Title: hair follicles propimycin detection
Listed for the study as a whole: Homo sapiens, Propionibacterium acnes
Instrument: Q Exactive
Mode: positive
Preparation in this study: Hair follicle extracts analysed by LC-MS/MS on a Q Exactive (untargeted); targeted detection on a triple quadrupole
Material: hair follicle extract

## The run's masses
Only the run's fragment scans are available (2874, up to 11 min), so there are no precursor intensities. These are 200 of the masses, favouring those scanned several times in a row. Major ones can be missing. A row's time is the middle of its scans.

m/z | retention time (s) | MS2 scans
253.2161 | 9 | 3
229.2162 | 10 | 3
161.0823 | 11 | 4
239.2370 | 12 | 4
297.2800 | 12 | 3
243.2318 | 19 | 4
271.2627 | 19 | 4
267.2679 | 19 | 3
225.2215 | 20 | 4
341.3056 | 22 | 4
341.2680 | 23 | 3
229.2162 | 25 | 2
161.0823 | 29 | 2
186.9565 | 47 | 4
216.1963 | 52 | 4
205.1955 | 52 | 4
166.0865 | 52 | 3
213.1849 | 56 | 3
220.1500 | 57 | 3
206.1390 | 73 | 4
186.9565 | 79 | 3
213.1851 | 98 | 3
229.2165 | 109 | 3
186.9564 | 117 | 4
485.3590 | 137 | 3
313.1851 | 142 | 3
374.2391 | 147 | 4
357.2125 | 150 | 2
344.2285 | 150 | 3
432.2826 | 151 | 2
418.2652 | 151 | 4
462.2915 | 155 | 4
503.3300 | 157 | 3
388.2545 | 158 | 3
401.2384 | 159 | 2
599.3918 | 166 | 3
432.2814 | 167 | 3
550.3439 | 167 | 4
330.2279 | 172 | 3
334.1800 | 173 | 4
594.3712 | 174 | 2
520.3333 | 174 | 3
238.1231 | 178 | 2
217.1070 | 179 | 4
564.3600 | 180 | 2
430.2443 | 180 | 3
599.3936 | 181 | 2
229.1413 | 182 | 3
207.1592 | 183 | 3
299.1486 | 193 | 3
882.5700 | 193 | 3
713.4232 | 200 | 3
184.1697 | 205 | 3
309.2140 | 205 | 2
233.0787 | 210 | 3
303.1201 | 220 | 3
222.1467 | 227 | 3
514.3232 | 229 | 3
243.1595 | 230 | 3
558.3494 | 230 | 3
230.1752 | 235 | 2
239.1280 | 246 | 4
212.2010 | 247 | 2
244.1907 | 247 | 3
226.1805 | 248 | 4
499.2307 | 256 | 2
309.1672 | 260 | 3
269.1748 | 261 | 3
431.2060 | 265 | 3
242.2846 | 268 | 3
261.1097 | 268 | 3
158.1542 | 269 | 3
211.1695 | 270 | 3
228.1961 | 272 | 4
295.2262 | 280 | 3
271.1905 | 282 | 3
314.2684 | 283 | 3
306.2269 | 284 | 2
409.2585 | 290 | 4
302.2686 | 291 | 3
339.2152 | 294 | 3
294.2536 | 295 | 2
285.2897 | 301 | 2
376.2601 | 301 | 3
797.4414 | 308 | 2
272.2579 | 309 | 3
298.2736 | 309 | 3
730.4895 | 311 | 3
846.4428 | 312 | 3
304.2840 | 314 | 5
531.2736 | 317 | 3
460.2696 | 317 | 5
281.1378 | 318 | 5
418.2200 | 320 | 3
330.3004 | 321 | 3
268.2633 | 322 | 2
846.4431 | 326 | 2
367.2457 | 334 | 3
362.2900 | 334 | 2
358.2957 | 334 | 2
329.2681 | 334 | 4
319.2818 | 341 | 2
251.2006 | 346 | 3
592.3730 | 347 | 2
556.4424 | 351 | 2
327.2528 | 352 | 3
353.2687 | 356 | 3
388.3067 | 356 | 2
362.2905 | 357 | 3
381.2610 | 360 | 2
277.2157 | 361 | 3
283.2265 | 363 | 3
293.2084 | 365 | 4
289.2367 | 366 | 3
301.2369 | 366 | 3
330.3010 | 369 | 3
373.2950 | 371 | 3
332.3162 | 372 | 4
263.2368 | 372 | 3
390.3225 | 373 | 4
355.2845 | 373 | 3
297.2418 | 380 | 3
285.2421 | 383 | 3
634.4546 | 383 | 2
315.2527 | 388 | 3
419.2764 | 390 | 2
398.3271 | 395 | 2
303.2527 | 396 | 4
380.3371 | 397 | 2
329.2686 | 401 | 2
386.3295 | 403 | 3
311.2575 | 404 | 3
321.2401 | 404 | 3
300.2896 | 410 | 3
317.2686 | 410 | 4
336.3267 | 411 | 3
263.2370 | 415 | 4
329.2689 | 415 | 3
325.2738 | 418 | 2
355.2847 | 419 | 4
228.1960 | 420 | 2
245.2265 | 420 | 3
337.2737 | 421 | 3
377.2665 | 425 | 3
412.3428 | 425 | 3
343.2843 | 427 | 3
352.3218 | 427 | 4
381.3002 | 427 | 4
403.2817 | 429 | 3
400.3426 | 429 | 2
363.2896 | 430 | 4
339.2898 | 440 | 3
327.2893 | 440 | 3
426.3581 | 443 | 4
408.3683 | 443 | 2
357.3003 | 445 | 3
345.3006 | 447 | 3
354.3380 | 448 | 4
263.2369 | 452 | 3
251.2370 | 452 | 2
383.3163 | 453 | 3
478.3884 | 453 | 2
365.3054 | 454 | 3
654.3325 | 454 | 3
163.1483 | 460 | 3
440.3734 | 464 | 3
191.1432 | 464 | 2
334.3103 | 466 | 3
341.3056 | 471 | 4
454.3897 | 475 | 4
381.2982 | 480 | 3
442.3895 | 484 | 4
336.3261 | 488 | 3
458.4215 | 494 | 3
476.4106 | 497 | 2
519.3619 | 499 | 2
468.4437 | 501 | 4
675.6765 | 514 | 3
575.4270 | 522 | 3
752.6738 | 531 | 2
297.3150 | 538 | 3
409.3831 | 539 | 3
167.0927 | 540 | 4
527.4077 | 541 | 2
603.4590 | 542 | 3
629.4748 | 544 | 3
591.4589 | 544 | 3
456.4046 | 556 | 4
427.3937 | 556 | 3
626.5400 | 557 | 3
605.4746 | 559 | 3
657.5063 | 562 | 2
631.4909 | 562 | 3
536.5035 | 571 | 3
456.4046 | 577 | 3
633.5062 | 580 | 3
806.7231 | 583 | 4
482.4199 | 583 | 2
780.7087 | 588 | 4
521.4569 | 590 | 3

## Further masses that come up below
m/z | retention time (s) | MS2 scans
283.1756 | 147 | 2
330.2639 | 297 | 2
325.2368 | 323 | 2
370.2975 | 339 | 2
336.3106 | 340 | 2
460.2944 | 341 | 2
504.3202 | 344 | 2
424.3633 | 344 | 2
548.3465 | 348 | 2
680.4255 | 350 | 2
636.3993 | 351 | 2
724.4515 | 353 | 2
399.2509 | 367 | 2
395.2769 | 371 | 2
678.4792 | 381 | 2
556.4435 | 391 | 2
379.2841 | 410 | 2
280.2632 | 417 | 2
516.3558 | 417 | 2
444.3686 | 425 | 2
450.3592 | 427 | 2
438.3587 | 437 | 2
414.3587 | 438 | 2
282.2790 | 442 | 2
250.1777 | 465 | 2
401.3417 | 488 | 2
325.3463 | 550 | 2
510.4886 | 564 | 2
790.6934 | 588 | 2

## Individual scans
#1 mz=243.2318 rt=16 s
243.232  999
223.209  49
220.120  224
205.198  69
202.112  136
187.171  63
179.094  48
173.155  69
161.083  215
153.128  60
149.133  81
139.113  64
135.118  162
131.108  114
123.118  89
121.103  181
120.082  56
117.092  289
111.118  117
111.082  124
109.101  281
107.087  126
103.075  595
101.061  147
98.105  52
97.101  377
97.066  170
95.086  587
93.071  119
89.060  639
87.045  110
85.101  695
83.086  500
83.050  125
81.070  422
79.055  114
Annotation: A weak lead: FA 15:0, C15H30O2, [M+H]+. Confidence 0.65.
Peaks: 79.055 C6H7+; 81.070 C6H9+; 83.050 C5H7O+; 83.086 C6H11+; 85.101 C6H13+; 87.045 C4H7O2+; 93.071 C7H9+; 95.086 C7H11+; 97.066 C6H9O+; 97.101 C7H13+; 101.061 C5H9O2+; 103.075 C5H11O2+; 109.101 C8H13+; 243.232 precursor

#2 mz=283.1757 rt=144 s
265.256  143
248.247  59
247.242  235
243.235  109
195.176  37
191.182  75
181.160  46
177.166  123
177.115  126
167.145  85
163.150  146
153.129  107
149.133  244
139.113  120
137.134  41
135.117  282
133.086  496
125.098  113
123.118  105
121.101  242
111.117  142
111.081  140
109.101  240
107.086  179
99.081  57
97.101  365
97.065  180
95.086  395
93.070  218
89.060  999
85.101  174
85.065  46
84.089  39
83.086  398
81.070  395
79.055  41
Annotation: Likely Hexaethylene glycol, OCCOCCOCCOCCOCCOCCO (C12H26O7, [M+H]+). A better scan would help confirm this. Confidence 0.76.
Peaks: 79.055 C6H7+; 81.070 C6H9+; 83.086 C6H11+; 85.065 C5H9O+; 85.101 C6H13+; 89.060 C4H9O2+; 93.070 C7H9+; 95.086 C7H11+; 97.065 C6H9O+; 97.101 C7H13+; 99.081 C6H11O+; 107.086 C8H11+; 109.101 C8H13+; 111.081 C7H11O+; 111.117 C8H15+; 133.086 C6H13O3+
Ranked candidates for C12H26O7 [M+H]+: Hexaethylene glycol, OCCOCCOCCOCCOCCOCCO, p=0.76; something else, p=0.24

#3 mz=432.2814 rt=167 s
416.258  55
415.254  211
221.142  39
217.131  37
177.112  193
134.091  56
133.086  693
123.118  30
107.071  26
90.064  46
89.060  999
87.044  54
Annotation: Likely Nonaethylene glycol, OCCOCCOCCOCCOCCOCCOCCOCCOCCO (C18H38O10, [M+NH4]+). Confidence 0.87.
Peaks: 87.044 C4H7O2+; 89.060 C4H9O2+; 133.086 C6H13O3+; 177.112 C8H17O4+; 415.254 C18H39O10+ (loss of NH3)
Ranked candidates for C18H38O10 [M+NH4]+: Nonaethylene glycol, OCCOCCOCCOCCOCCOCCOCCOCCOCCO, p=0.87; something else, p=0.13

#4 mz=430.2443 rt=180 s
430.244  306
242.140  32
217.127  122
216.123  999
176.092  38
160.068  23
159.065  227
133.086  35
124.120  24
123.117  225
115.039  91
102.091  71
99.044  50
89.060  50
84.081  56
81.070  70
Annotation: Likely COC(=O)CCC(=O)OCCN1C(C)(C)CC(OC(=O)CCC(=O)OC)CC1(C)C (C21H35NO8, [M+H]+). Confidence 0.78. Likely class: Carboxylic acids and derivatives.
Peaks: 81.070 C6H9+; 84.081 C5H10N+ tetrahydropyridinium (piperidine type); 89.060 C4H9O2+; 99.044 C5H7O2+; 102.091 C5H12NO+; 115.039 C5H7O3+; 159.065 C7H11O4+; 216.123 C10H18NO4+; 430.244 precursor
Ranked candidates for C21H35NO8 [M+H]+: COC(=O)CCC(=O)OCCN1C(C)(C)CC(OC(=O)CCC(=O)OC)CC1(C)C, p=0.78; something else, p=0.22

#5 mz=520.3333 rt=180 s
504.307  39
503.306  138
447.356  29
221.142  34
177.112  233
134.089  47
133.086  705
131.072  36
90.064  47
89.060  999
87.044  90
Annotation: [M+NH4]+ of undecaethylene glycol (C22H46O12); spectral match. OCCOCCOCCOCCOCCOCCOCCOCCOCCOCCOCCO.
Peaks: 87.044 C4H7O2+; 89.060 C4H9O2+; 133.086 C6H13O3+; 177.112 C8H17O4+; 503.306 C22H47O12+ (loss of NH3)

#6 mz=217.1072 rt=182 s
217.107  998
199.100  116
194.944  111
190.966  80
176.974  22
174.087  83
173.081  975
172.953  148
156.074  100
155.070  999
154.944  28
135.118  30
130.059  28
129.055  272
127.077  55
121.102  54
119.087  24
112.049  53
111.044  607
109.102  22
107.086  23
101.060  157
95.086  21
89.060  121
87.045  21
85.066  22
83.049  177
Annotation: [M+H]+ of C10H16O5; best candidate, uncertain: Lactone G (AA-DEG), O=C1CCCCC(=O)OCCOCCO1. Confidence 0.62.
Peaks: 83.049 C5H7O+; 89.060 C4H9O2+; 101.060 C5H9O2+; 111.044 C6H7O2+; 129.055 C6H9O3+ (loss of C4H8O2); 155.070 C8H11O3+ (loss of C2H6O2); 173.081 C8H13O4+ (loss of C2H4O); 217.107 precursor
Ranked candidates for C10H16O5 [M+H]+: Lactone G (AA-DEG), O=C1CCCCC(=O)OCCOCCO1, p=0.62; something else, p=0.38

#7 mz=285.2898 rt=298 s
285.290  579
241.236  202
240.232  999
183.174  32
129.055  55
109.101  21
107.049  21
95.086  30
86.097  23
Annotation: Likely N-[3-(Dimethylamino)propyl]dodecanamide, CCCCCCCCCCCC(=O)NCCCN(C)C or a close isomer (C17H36N2O, [M+H]+). Confidence 0.90.
Peaks: 240.232 C15H30NO+ (loss of C2H7N); 285.290 precursor

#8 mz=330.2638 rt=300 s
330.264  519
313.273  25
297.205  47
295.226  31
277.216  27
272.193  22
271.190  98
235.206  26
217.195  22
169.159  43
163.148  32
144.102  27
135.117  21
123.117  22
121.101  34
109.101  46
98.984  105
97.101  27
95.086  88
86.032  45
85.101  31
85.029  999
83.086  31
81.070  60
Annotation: Fragments are those of a acylcarnitine. Mass fits CAR 11:0, C18H35NO4, as [M+H]+.
Peaks: 81.070 C6H9+; 85.029 C4H5O2+; 95.086 C7H11+; 109.101 C8H13+; 169.159 C11H21O+; 271.190 C15H27O4+ (loss of C3H9N); 330.264 precursor

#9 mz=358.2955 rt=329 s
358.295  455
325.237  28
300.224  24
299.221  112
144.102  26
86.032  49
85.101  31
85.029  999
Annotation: [M+H]+ of CAR 13:0, C20H39NO4 (rule-based lipid annotation).
Peaks: 85.029 C4H5O2+; 299.221 C17H31O4+ (loss of C3H9N); 358.295 precursor

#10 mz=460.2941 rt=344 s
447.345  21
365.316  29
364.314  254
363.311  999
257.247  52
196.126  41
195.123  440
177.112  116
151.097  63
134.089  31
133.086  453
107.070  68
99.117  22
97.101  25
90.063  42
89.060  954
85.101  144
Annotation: Likely CCCCCCCCCCCCOCCOCCOCCOCCOS(=O)(=O)O or a close isomer (C20H42O8S, [M+NH4]+). Confidence 0.75.
Peaks: 85.101 C6H13+; 89.060 C4H9O2+; 107.070 C4H11O3+; 133.086 C6H13O3+; 151.097 C6H15O4+; 177.112 C8H17O4+; 195.123 C8H19O5+; 257.247 C16H33O2+; 363.311 C20H43O5+ (loss of H3NO3S)

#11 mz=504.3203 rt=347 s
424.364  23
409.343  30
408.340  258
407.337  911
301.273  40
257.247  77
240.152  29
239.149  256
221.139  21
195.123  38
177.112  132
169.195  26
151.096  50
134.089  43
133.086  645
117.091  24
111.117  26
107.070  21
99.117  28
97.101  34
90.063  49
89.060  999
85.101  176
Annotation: Likely C12-alkyl-5-ethoxy-sulfate, CCCCCCCCCCCCOCCOCCOCCOCCOCCOS(=O)(=O)O or a close isomer (C22H46O9S, [M+NH4]+). Confidence 0.74.
Peaks: 85.101 C6H13+; 89.060 C4H9O2+; 133.086 C6H13O3+; 151.096 C6H15O4+; 177.112 C8H17O4+; 239.149 C10H23O6+; 257.247 C16H33O2+; 407.337 C22H47O6+ (loss of H3NO3S)

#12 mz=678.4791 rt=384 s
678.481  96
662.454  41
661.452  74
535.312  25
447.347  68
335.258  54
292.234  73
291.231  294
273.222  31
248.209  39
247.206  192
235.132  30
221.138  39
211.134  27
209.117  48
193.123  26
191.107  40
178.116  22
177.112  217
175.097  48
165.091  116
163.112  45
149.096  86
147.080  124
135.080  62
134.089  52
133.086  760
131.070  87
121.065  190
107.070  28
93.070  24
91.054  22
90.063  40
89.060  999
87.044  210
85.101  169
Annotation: Tentatively CCCCCCCCCc1ccc(OCCOCCOCCOCCOCCOCCOCCOCCOCCOCCO)cc1 or a related isomer (C35H64O11, [M+NH4]+). Confidence 0.52.
Peaks: 85.101 C6H13+; 87.044 C4H7O2+; 89.060 C4H9O2+; 121.065 C8H9O+; 131.070 C6H11O3+; 133.086 C6H13O3+; 135.080 C9H11O+; 147.080 C10H11O+; 149.096 C10H13O+; 163.112 C11H15O+; 165.091 C10H13O2+; 175.097 C8H15O4+; 177.112 C8H17O4+; 209.117 C12H17O3+; 247.206 C17H27O+; 291.231 C19H31O2+; 335.258 C21H35O3+; 661.452 C35H65O11+ (loss of NH3); 678.481 precursor
Ranked candidates for C35H64O11 [M+NH4]+: CCCCCCCCCc1ccc(OCCOCCOCCOCCOCCOCCOCCOCCOCCOCCO)cc1, p=0.18; CCCCCCC(C)(C)c1ccc(OCCOCCOCCOCCOCCOCCOCCOCCOCCOCCO)cc1, p=0.14; CC(C)CC(C)CC(C)c1ccc(OCCOCCOCCOCCOCCOCCOCCOCCOCCOCCO)cc1, p=0.06; something else, p=0.62

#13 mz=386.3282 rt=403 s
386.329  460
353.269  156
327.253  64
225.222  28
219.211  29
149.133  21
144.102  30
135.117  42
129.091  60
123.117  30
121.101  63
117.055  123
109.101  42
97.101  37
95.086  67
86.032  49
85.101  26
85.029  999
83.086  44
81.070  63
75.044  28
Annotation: Fragments are those of a acylcarnitine. Mass fits CAR 15:0, C22H43NO4, as [M+H]+. The spectrum gives chain length, not branching or attachment site.
Peaks: 81.070 C6H9+; 83.086 C6H11+; 85.029 C4H5O2+; 95.086 C7H11+; 109.101 C8H13+; 117.055 C5H9O3+; 129.091 C7H13O2+; 327.253 C19H35O4+ (loss of C3H9N); 386.329 precursor

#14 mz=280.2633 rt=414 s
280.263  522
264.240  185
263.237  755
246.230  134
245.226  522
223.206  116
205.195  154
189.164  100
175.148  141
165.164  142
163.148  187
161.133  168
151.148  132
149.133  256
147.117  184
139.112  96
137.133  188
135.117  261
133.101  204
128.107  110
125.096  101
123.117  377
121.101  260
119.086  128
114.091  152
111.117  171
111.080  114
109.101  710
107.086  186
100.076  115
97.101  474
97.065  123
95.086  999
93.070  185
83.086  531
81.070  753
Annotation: Likely the lipid FA 18:2 amide (C18H33NO, [M+H]+). Confidence 0.79.
Peaks: 81.070 C6H9+; 83.086 C6H11+; 93.070 C7H9+; 95.086 C7H11+; 97.065 C6H9O+; 97.101 C7H13+; 100.076 C5H10NO+; 107.086 C8H11+; 109.101 C8H13+; 111.080 C7H11O+; 111.117 C8H15+; 114.091 C6H12NO+; 119.086 C9H11+; 125.096 C8H13O+; 128.107 C7H14NO+; 133.101 C10H13+; 137.133 C10H17+; 139.112 C9H15O+; 147.117 C11H15+; 151.148 C11H19+; 163.148 C12H19+; 165.164 C12H21+; 205.195 C15H25+ (loss of C3H9NO); 223.206 C15H27O+ (loss of C3H7N); 245.226 C18H29+ (loss of H2O + NH3); 263.237 C18H31O+ (loss of NH3); 280.263 precursor

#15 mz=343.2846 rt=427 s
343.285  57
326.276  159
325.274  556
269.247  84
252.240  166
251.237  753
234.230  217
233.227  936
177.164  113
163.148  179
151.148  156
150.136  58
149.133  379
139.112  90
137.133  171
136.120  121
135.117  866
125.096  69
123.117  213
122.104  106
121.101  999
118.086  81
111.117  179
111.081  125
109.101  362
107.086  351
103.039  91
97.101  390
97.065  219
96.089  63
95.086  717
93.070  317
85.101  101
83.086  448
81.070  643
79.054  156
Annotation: [M+H]+ of MG 17:1, C20H38O4. Confidence 0.97.
Peaks: 79.054 C6H7+; 81.070 C6H9+; 83.086 C6H11+; 85.101 C6H13+; 93.070 C7H9+; 95.086 C7H11+; 97.065 C6H9O+; 97.101 C7H13+; 103.039 C4H7O3+; 107.086 C8H11+; 109.101 C8H13+; 111.081 C7H11O+; 111.117 C8H15+; 125.096 C8H13O+; 137.133 C10H17+; 139.112 C9H15O+; 151.148 C11H19+; 163.148 C12H19+; 177.164 C13H21+; 233.227 C17H29+; 251.237 C17H31O+ (loss of C3H8O3); 269.247 C17H33O2+ (loss of C3H6O2); 325.274 C20H37O3+ (loss of H2O); 343.285 precursor

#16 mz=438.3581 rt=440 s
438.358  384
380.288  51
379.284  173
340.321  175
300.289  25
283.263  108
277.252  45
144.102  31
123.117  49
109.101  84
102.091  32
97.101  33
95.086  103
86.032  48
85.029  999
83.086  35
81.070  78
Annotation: Level 3: CAR 19:2 | C26H47NO4 | [M+H]+.
Peaks: 81.070 C6H9+; 85.029 C4H5O2+; 95.086 C7H11+; 109.101 C8H13+; 277.252 C19H33O+; 283.263 C18H35O2+; 340.321 C21H42NO2+ (loss of C5H6O2); 379.284 C23H39O4+ (loss of C3H9N); 438.358 precursor

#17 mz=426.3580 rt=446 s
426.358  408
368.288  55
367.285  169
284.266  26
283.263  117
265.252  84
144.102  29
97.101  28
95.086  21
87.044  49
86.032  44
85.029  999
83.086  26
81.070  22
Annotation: Lipid: CAR 18:1 (C25H47NO4, [M+H]+).
Peaks: 85.029 C4H5O2+; 87.044 C4H7O2+; 265.252 C18H33O+; 283.263 C18H35O2+; 367.285 C22H39O4+ (loss of C3H9N); 426.358 precursor

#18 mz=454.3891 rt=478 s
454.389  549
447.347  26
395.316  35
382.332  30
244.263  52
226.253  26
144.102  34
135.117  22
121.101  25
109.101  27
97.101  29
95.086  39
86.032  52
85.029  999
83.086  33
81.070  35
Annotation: Lipid: CAR 20:1 (C27H51NO4, [M+H]+).
Peaks: 85.029 C4H5O2+; 244.263 C15H34NO+; 454.389 precursor

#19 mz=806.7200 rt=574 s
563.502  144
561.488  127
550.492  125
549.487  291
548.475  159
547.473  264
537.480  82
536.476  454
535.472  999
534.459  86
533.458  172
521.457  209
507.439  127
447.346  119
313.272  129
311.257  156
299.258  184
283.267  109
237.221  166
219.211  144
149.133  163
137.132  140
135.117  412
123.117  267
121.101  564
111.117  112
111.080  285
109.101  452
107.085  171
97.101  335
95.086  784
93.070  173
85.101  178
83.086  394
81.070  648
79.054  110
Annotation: triacylglycerol; TG 47:2; C50H92O6; [M+NH4]+.
Peaks: 79.054 C6H7+; 81.070 C6H9+; 83.086 C6H11+; 85.101 C6H13+; 93.070 C7H9+; 95.086 C7H11+; 97.101 C7H13+; 107.085 C8H11+; 109.101 C8H13+; 111.080 C7H11O+; 111.117 C8H15+; 137.132 C10H17+; 219.211 C16H27+; 237.221 C16H29O+; 299.258 C18H35O3+; 311.257 C19H35O3+; 507.439 C32H59O4+; 521.457 C33H61O4+; 533.458 C34H61O4+; 535.472 C34H63O4+; 547.473 C35H63O4+; 549.487 C35H65O4+; 561.488 C36H65O4+; 563.502 C36H67O4+

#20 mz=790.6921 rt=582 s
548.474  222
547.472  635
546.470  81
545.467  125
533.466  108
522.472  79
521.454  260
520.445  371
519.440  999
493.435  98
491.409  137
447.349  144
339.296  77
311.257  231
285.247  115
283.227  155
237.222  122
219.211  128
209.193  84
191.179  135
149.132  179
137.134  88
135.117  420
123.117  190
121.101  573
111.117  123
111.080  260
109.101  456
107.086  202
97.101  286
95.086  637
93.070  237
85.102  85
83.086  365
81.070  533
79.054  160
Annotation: Level 3: TG 46:3 | C49H88O6 | [M+NH4]+. Sum composition; the individual chains are not resolved.
Peaks: 79.054 C6H7+; 81.070 C6H9+; 83.086 C6H11+; 85.102 C6H13+; 93.070 C7H9+; 95.086 C7H11+; 97.101 C7H13+; 107.086 C8H11+; 109.101 C8H13+; 111.080 C7H11O+; 111.117 C8H15+; 191.179 C14H23+; 219.211 C16H27+; 237.222 C16H29O+; 283.227 C17H31O3+; 311.257 C19H35O3+; 447.349 C28H47O4+; 491.409 C31H55O4+; 519.440 C33H59O4+; 546.470 C31H64NO6+; 547.472 C35H63O4+

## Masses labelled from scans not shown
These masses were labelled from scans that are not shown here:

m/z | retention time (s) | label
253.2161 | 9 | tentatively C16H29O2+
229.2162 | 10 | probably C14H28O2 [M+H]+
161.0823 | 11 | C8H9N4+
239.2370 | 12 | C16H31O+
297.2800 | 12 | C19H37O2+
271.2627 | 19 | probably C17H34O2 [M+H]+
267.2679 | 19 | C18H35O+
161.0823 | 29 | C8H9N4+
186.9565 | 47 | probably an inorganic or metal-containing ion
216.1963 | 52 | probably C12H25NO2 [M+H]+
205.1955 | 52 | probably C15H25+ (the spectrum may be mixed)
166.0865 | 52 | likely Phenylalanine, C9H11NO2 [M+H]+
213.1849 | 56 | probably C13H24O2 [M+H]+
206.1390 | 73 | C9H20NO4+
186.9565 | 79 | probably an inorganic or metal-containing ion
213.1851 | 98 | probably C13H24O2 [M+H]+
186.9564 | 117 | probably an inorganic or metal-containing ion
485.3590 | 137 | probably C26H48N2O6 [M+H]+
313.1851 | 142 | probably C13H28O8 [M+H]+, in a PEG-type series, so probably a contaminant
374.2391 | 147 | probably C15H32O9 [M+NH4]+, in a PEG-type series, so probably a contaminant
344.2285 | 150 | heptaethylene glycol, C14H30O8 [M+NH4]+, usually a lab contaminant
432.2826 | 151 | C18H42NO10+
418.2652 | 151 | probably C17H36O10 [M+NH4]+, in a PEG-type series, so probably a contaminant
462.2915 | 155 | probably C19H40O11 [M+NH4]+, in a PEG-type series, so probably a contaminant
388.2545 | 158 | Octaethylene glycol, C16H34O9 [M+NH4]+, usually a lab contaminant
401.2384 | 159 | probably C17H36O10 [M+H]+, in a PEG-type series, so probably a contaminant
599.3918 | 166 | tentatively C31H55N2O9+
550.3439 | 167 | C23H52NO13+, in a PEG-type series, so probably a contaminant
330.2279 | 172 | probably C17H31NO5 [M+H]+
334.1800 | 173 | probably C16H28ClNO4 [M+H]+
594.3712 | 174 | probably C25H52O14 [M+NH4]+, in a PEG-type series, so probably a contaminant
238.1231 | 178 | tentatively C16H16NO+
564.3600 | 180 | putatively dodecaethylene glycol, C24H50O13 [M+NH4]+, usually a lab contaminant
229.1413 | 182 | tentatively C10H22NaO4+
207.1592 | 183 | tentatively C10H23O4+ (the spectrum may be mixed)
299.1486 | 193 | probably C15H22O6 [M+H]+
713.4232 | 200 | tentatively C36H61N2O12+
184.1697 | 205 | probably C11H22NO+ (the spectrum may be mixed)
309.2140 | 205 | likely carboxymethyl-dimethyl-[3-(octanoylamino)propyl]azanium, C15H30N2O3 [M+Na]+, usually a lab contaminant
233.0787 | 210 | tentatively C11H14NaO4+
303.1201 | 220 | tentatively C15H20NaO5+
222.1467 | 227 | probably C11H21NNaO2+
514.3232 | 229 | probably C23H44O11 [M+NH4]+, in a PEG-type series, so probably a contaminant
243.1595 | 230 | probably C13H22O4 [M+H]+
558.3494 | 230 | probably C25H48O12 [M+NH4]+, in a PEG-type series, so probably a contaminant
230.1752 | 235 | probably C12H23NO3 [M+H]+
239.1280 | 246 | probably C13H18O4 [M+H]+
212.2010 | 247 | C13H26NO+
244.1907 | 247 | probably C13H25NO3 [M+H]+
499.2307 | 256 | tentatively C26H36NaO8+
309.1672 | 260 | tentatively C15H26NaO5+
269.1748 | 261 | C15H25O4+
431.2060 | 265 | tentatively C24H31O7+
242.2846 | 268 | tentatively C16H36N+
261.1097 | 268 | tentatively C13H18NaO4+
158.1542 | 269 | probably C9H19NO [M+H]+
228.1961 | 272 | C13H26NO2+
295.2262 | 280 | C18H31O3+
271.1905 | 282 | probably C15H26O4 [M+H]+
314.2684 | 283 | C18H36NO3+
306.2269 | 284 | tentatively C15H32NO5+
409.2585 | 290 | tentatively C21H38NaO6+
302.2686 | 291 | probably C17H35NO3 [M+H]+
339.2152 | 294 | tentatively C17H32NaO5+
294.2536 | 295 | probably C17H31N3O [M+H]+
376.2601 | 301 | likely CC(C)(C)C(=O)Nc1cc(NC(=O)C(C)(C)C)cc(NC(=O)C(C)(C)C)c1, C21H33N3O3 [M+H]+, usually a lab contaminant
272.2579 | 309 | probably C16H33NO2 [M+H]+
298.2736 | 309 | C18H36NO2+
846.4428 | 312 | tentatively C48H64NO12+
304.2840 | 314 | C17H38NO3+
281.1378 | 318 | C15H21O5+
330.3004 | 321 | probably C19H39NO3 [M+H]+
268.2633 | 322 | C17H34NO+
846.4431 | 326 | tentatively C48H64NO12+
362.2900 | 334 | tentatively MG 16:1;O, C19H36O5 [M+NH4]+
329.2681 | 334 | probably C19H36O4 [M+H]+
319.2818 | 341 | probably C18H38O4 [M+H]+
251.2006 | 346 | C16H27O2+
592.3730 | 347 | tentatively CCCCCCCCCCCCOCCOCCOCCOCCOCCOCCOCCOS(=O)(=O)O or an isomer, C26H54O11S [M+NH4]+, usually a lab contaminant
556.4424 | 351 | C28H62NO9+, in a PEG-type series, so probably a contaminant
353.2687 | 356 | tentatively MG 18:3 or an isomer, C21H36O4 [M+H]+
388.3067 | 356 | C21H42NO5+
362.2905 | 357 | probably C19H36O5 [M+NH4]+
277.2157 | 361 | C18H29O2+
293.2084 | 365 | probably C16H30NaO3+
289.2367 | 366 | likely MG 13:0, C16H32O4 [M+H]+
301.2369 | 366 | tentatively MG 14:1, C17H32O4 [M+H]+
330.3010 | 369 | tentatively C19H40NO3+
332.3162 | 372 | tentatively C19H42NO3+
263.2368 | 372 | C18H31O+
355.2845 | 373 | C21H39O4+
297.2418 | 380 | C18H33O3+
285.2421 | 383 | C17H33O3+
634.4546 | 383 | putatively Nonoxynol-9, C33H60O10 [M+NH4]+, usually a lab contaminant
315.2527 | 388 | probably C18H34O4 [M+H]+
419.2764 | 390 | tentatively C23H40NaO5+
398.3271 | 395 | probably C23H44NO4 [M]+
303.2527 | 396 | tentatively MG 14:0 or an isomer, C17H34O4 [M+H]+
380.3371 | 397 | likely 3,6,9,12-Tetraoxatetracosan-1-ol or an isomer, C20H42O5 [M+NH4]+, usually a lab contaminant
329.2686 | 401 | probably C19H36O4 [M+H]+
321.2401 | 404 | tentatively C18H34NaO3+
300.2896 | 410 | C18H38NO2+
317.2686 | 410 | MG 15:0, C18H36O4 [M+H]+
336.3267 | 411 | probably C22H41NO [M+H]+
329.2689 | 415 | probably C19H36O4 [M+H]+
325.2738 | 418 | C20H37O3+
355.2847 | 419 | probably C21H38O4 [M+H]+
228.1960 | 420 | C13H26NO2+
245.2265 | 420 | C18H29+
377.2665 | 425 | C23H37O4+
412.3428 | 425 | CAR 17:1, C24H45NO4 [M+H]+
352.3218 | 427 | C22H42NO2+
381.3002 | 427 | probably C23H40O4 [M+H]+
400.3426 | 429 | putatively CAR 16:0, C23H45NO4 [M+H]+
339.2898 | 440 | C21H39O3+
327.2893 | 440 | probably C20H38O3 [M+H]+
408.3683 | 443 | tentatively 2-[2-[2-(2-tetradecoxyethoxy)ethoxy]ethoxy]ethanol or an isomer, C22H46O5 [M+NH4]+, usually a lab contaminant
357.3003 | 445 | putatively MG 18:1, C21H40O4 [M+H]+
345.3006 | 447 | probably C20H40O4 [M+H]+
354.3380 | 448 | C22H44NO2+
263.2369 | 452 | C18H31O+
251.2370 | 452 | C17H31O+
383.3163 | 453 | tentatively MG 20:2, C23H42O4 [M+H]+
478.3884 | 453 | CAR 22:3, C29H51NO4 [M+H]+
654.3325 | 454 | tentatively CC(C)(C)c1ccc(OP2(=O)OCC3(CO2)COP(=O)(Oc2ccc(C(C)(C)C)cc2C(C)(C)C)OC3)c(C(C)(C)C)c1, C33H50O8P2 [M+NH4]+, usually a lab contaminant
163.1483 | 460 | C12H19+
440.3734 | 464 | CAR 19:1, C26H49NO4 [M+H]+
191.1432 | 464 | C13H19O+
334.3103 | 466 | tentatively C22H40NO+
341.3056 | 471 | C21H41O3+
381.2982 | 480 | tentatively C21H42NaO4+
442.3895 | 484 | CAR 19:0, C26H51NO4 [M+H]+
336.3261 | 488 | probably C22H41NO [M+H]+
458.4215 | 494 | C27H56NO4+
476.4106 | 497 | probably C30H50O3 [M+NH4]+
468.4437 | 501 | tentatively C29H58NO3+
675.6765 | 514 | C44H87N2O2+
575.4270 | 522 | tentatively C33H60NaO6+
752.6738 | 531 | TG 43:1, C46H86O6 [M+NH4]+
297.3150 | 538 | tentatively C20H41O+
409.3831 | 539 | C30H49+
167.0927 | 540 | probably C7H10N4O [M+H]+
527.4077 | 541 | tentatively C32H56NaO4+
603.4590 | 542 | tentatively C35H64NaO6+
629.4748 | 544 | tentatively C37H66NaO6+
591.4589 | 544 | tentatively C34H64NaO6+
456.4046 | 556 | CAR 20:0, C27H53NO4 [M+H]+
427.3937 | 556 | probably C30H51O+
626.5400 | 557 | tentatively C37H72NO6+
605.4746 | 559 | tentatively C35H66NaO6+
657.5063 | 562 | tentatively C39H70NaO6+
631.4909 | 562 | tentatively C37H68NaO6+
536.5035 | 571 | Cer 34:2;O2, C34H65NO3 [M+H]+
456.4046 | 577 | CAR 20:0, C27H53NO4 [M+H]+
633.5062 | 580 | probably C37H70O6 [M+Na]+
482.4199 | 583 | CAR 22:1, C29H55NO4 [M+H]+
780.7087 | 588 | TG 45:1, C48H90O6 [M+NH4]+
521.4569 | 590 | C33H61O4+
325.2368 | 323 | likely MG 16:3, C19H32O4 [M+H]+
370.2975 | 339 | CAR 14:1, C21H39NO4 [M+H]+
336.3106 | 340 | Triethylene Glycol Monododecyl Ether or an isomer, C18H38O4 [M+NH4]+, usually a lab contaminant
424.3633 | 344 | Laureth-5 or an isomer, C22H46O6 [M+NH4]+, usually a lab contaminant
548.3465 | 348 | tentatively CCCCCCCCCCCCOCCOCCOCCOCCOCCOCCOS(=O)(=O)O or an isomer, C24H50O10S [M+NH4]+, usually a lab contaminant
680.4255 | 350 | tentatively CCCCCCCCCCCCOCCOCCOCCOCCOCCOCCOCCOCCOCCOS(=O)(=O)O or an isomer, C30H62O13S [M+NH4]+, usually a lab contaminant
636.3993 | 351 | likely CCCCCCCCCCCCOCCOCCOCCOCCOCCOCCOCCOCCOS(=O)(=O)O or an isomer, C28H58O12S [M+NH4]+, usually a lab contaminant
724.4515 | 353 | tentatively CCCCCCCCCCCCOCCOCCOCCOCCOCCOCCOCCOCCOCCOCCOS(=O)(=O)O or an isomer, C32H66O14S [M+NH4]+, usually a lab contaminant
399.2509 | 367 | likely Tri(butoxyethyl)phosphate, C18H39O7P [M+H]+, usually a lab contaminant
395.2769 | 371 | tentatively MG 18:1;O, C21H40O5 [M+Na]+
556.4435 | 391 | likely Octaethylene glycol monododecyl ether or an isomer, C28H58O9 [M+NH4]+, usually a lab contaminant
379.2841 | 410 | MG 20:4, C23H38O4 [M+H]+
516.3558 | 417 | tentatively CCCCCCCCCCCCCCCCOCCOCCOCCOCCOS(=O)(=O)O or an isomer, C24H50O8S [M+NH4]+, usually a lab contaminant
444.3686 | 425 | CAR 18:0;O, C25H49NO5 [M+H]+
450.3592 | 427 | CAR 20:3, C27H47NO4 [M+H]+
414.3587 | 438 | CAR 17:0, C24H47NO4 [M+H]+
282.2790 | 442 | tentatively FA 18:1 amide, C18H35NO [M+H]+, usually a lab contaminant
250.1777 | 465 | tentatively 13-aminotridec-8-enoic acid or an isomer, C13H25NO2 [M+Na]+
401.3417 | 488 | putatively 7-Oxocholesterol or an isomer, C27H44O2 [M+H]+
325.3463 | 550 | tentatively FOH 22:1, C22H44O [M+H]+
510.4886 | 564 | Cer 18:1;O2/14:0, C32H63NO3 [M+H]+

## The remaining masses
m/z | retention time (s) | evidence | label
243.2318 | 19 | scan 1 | tentatively FA 15:0, C15H30O2 [M+H]+
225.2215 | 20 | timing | probably [M+H-H2O]+ of the molecule that gives 243.2318 (tentatively FA 15:0)
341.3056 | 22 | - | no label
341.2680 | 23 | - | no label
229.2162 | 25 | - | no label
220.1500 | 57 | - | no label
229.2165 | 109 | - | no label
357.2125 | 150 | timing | probably [M+H]+ of the molecule that gives 374.2391 (C15H32O9), in a PEG-type series, so probably a contaminant
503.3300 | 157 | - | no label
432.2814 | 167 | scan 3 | likely Nonaethylene glycol, C18H38O10 [M+NH4]+, usually a lab contaminant
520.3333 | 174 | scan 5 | putatively undecaethylene glycol, C22H46O12 [M+NH4]+, usually a lab contaminant
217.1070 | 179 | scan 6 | tentatively Lactone G (AA-DEG), C10H16O5 [M+H]+, usually a lab contaminant
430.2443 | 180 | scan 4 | likely COC(=O)CCC(=O)OCCN1C(C)(C)CC(OC(=O)CCC(=O)OC)CC1(C)C, C21H35NO8 [M+H]+, usually a lab contaminant
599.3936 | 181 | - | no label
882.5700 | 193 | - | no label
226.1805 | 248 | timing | probably [M+H-H2O]+ of the molecule that gives 244.1907 (C13H25NO3)
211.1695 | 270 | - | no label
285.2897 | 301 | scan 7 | likely N-[3-(Dimethylamino)propyl]dodecanamide or an isomer, C17H36N2O [M+H]+, usually a lab contaminant
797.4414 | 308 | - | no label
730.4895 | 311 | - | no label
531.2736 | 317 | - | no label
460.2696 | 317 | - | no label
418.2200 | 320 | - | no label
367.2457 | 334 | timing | probably [M+Na]+ of the molecule that gives 362.2900 (tentatively MG 16:1;O)
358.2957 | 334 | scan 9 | CAR 13:0, C20H39NO4 [M+H]+
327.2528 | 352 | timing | probably [M+H-H2O]+ of the molecule that gives 362.2905 (C19H36O5)
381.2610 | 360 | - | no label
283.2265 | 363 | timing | probably [M+H-H2O]+ of the molecule that gives 301.2369 (tentatively MG 14:1)
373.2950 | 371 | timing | probably [M+H]+ of the molecule that gives 395.2769 (tentatively MG 18:1;O)
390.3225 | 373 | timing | probably [M+NH4]+ of the molecule that gives 395.2769 (tentatively MG 18:1;O)
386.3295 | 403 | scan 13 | CAR 15:0, C22H43NO4 [M+H]+
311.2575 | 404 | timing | probably [M+H-H2O]+ of the molecule that gives 329.2686 (C19H36O4)
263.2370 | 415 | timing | probably [M+H-NH3]+ of the molecule that gives 280.2632 (likely FA 18:2 amide)
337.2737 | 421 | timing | probably [M+H-H2O]+ of the molecule that gives 355.2847 (C21H38O4)
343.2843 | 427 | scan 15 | MG 17:1, C20H38O4 [M+H]+
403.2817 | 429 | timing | probably [M+Na]+ of the molecule that gives 381.3002 (C23H40O4)
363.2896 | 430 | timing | probably [M+H-H2O]+ of the molecule that gives 381.3002 (C23H40O4)
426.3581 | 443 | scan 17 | CAR 18:1, C25H47NO4 [M+H]+
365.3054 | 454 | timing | probably [M+H-H2O]+ of the molecule that gives 383.3163 (tentatively MG 20:2)
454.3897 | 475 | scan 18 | CAR 20:1, C27H51NO4 [M+H]+
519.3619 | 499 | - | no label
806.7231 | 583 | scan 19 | TG 47:2, C50H92O6 [M+NH4]+
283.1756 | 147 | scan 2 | likely Hexaethylene glycol, C12H26O7 [M+H]+, usually a lab contaminant
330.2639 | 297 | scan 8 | CAR 11:0, C18H35NO4 [M+H]+
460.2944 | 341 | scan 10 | likely CCCCCCCCCCCCOCCOCCOCCOCCOS(=O)(=O)O or an isomer, C20H42O8S [M+NH4]+, usually a lab contaminant
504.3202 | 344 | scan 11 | likely C12-alkyl-5-ethoxy-sulfate or an isomer, C22H46O9S [M+NH4]+, usually a lab contaminant
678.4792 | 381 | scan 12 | tentatively CCCCCCCCCc1ccc(OCCOCCOCCOCCOCCOCCOCCOCCOCCOCCO)cc1 or an isomer, C35H64O11 [M+NH4]+, usually a lab contaminant
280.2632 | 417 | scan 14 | likely FA 18:2 amide, C18H33NO [M+H]+
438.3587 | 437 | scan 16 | CAR 19:2, C26H47NO4 [M+H]+
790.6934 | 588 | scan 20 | TG 46:3, C49H88O6 [M+NH4]+

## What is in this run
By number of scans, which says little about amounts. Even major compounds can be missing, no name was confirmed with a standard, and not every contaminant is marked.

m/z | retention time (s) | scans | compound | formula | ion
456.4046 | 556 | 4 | CAR 20:0 | C27H53NO4 | [M+H]+
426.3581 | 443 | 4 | CAR 18:1 | C25H47NO4 | [M+H]+
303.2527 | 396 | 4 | tentatively MG 14:0 or an isomer | C17H34O4 | [M+H]+
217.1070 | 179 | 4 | tentatively Lactone G (AA-DEG), usually a lab contaminant | C10H16O5 | [M+H]+
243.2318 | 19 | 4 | tentatively FA 15:0 | C15H30O2 | [M+H]+
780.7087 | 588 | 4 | TG 45:1 | C48H90O6 | [M+NH4]+
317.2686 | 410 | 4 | MG 15:0 | C18H36O4 | [M+H]+
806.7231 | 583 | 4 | TG 47:2 | C50H92O6 | [M+NH4]+
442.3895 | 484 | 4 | CAR 19:0 | C26H51NO4 | [M+H]+
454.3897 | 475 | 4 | CAR 20:1 | C27H51NO4 | [M+H]+
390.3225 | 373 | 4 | tentatively MG 18:1;O | C21H40O5 | probably [M+NH4]+
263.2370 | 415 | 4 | likely FA 18:2 amide | C18H33NO | probably [M+H-NH3]+
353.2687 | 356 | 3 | tentatively MG 18:3 or an isomer | C21H36O4 | [M+H]+
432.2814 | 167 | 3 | likely Nonaethylene glycol, usually a lab contaminant | C18H38O10 | [M+NH4]+
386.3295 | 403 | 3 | CAR 15:0 | C22H43NO4 | [M+H]+
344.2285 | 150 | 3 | heptaethylene glycol, usually a lab contaminant | C14H30O8 | [M+NH4]+
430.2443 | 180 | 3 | likely COC(=O)CCC(=O)OCCN1C(C)(C)CC(OC(=O)CCC(=O)OC)CC1(C)C, usually a lab contaminant | C21H35NO8 | [M+H]+
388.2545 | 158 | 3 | Octaethylene glycol, usually a lab contaminant | C16H34O9 | [M+NH4]+
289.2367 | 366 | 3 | likely MG 13:0 | C16H32O4 | [M+H]+
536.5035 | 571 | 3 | Cer 34:2;O2 | C34H65NO3 | [M+H]+
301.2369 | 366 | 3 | tentatively MG 14:1 | C17H32O4 | [M+H]+
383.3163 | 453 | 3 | tentatively MG 20:2 | C23H42O4 | [M+H]+
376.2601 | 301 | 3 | likely CC(C)(C)C(=O)Nc1cc(NC(=O)C(C)(C)C)cc(NC(=O)C(C)(C)C)c1, usually a lab contaminant | C21H33N3O3 | [M+H]+
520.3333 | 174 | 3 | putatively undecaethylene glycol, usually a lab contaminant | C22H46O12 | [M+NH4]+
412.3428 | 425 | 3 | CAR 17:1 | C24H45NO4 | [M+H]+
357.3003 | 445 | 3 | putatively MG 18:1 | C21H40O4 | [M+H]+
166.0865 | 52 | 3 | likely Phenylalanine | C9H11NO2 | [M+H]+
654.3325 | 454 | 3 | tentatively CC(C)(C)c1ccc(OP2(=O)OCC3(CO2)COP(=O)(Oc2ccc(C(C)(C)C)cc2C(C)(C)C)OC3)c(C(C)(C)C)c1, usually a lab contaminant | C33H50O8P2 | [M+NH4]+
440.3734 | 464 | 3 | CAR 19:1 | C26H49NO4 | [M+H]+
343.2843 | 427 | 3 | MG 17:1 | C20H38O4 | [M+H]+
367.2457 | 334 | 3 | tentatively MG 16:1;O | C19H36O5 | probably [M+Na]+
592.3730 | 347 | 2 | tentatively CCCCCCCCCCCCOCCOCCOCCOCCOCCOCCOCCOS(=O)(=O)O or an isomer, usually a lab contaminant | C26H54O11S | [M+NH4]+
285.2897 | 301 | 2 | likely N-[3-(Dimethylamino)propyl]dodecanamide or an isomer, usually a lab contaminant | C17H36N2O | [M+H]+
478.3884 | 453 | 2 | CAR 22:3 | C29H51NO4 | [M+H]+
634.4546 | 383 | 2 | putatively Nonoxynol-9, usually a lab contaminant | C33H60O10 | [M+NH4]+
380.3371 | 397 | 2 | likely 3,6,9,12-Tetraoxatetracosan-1-ol or an isomer, usually a lab contaminant | C20H42O5 | [M+NH4]+
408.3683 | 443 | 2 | tentatively 2-[2-[2-(2-tetradecoxyethoxy)ethoxy]ethoxy]ethanol or an isomer, usually a lab contaminant | C22H46O5 | [M+NH4]+
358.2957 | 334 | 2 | CAR 13:0 | C20H39NO4 | [M+H]+
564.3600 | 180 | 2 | putatively dodecaethylene glycol, usually a lab contaminant | C24H50O13 | [M+NH4]+
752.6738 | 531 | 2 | TG 43:1 | C46H86O6 | [M+NH4]+
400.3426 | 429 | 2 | putatively CAR 16:0 | C23H45NO4 | [M+H]+
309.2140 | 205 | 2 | likely carboxymethyl-dimethyl-[3-(octanoylamino)propyl]azanium, usually a lab contaminant | C15H30N2O3 | [M+Na]+
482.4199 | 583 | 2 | CAR 22:1 | C29H55NO4 | [M+H]+
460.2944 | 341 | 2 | likely CCCCCCCCCCCCOCCOCCOCCOCCOS(=O)(=O)O or an isomer, usually a lab contaminant | C20H42O8S | [M+NH4]+
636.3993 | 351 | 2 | likely CCCCCCCCCCCCOCCOCCOCCOCCOCCOCCOCCOCCOS(=O)(=O)O or an isomer, usually a lab contaminant | C28H58O12S | [M+NH4]+
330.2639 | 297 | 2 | CAR 11:0 | C18H35NO4 | [M+H]+
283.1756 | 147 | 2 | likely Hexaethylene glycol, usually a lab contaminant | C12H26O7 | [M+H]+
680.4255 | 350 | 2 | tentatively CCCCCCCCCCCCOCCOCCOCCOCCOCCOCCOCCOCCOCCOS(=O)(=O)O or an isomer, usually a lab contaminant | C30H62O13S | [M+NH4]+
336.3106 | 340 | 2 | Triethylene Glycol Monododecyl Ether or an isomer, usually a lab contaminant | C18H38O4 | [M+NH4]+
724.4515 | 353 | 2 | tentatively CCCCCCCCCCCCOCCOCCOCCOCCOCCOCCOCCOCCOCCOCCOS(=O)(=O)O or an isomer, usually a lab contaminant | C32H66O14S | [M+NH4]+
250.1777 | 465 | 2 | tentatively 13-aminotridec-8-enoic acid or an isomer | C13H25NO2 | [M+Na]+
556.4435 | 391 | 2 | likely Octaethylene glycol monododecyl ether or an isomer, usually a lab contaminant | C28H58O9 | [M+NH4]+
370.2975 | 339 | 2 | CAR 14:1 | C21H39NO4 | [M+H]+
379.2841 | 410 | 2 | MG 20:4 | C23H38O4 | [M+H]+
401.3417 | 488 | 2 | putatively 7-Oxocholesterol or an isomer | C27H44O2 | [M+H]+
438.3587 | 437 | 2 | CAR 19:2 | C26H47NO4 | [M+H]+
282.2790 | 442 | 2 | tentatively FA 18:1 amide, usually a lab contaminant | C18H35NO | [M+H]+
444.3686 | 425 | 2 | CAR 18:0;O | C25H49NO5 | [M+H]+
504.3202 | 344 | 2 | likely C12-alkyl-5-ethoxy-sulfate or an isomer, usually a lab contaminant | C22H46O9S | [M+NH4]+
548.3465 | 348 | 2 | tentatively CCCCCCCCCCCCOCCOCCOCCOCCOCCOCCOS(=O)(=O)O or an isomer, usually a lab contaminant | C24H50O10S | [M+NH4]+
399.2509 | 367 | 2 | likely Tri(butoxyethyl)phosphate, usually a lab contaminant | C18H39O7P | [M+H]+
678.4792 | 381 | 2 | tentatively CCCCCCCCCc1ccc(OCCOCCOCCOCCOCCOCCOCCOCCOCCOCCO)cc1 or an isomer, usually a lab contaminant | C35H64O11 | [M+NH4]+
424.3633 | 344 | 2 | Laureth-5 or an isomer, usually a lab contaminant | C22H46O6 | [M+NH4]+
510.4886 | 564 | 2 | Cer 18:1;O2/14:0 | C32H63NO3 | [M+H]+
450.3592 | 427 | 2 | CAR 20:3 | C27H47NO4 | [M+H]+
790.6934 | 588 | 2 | TG 46:3 | C49H88O6 | [M+NH4]+
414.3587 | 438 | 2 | CAR 17:0 | C24H47NO4 | [M+H]+
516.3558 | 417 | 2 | tentatively CCCCCCCCCCCCCCCCOCCOCCOCCOCCOS(=O)(=O)O or an isomer, usually a lab contaminant | C24H50O8S | [M+NH4]+
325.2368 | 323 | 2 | likely MG 16:3 | C19H32O4 | [M+H]+
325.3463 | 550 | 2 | tentatively FOH 22:1 | C22H44O | [M+H]+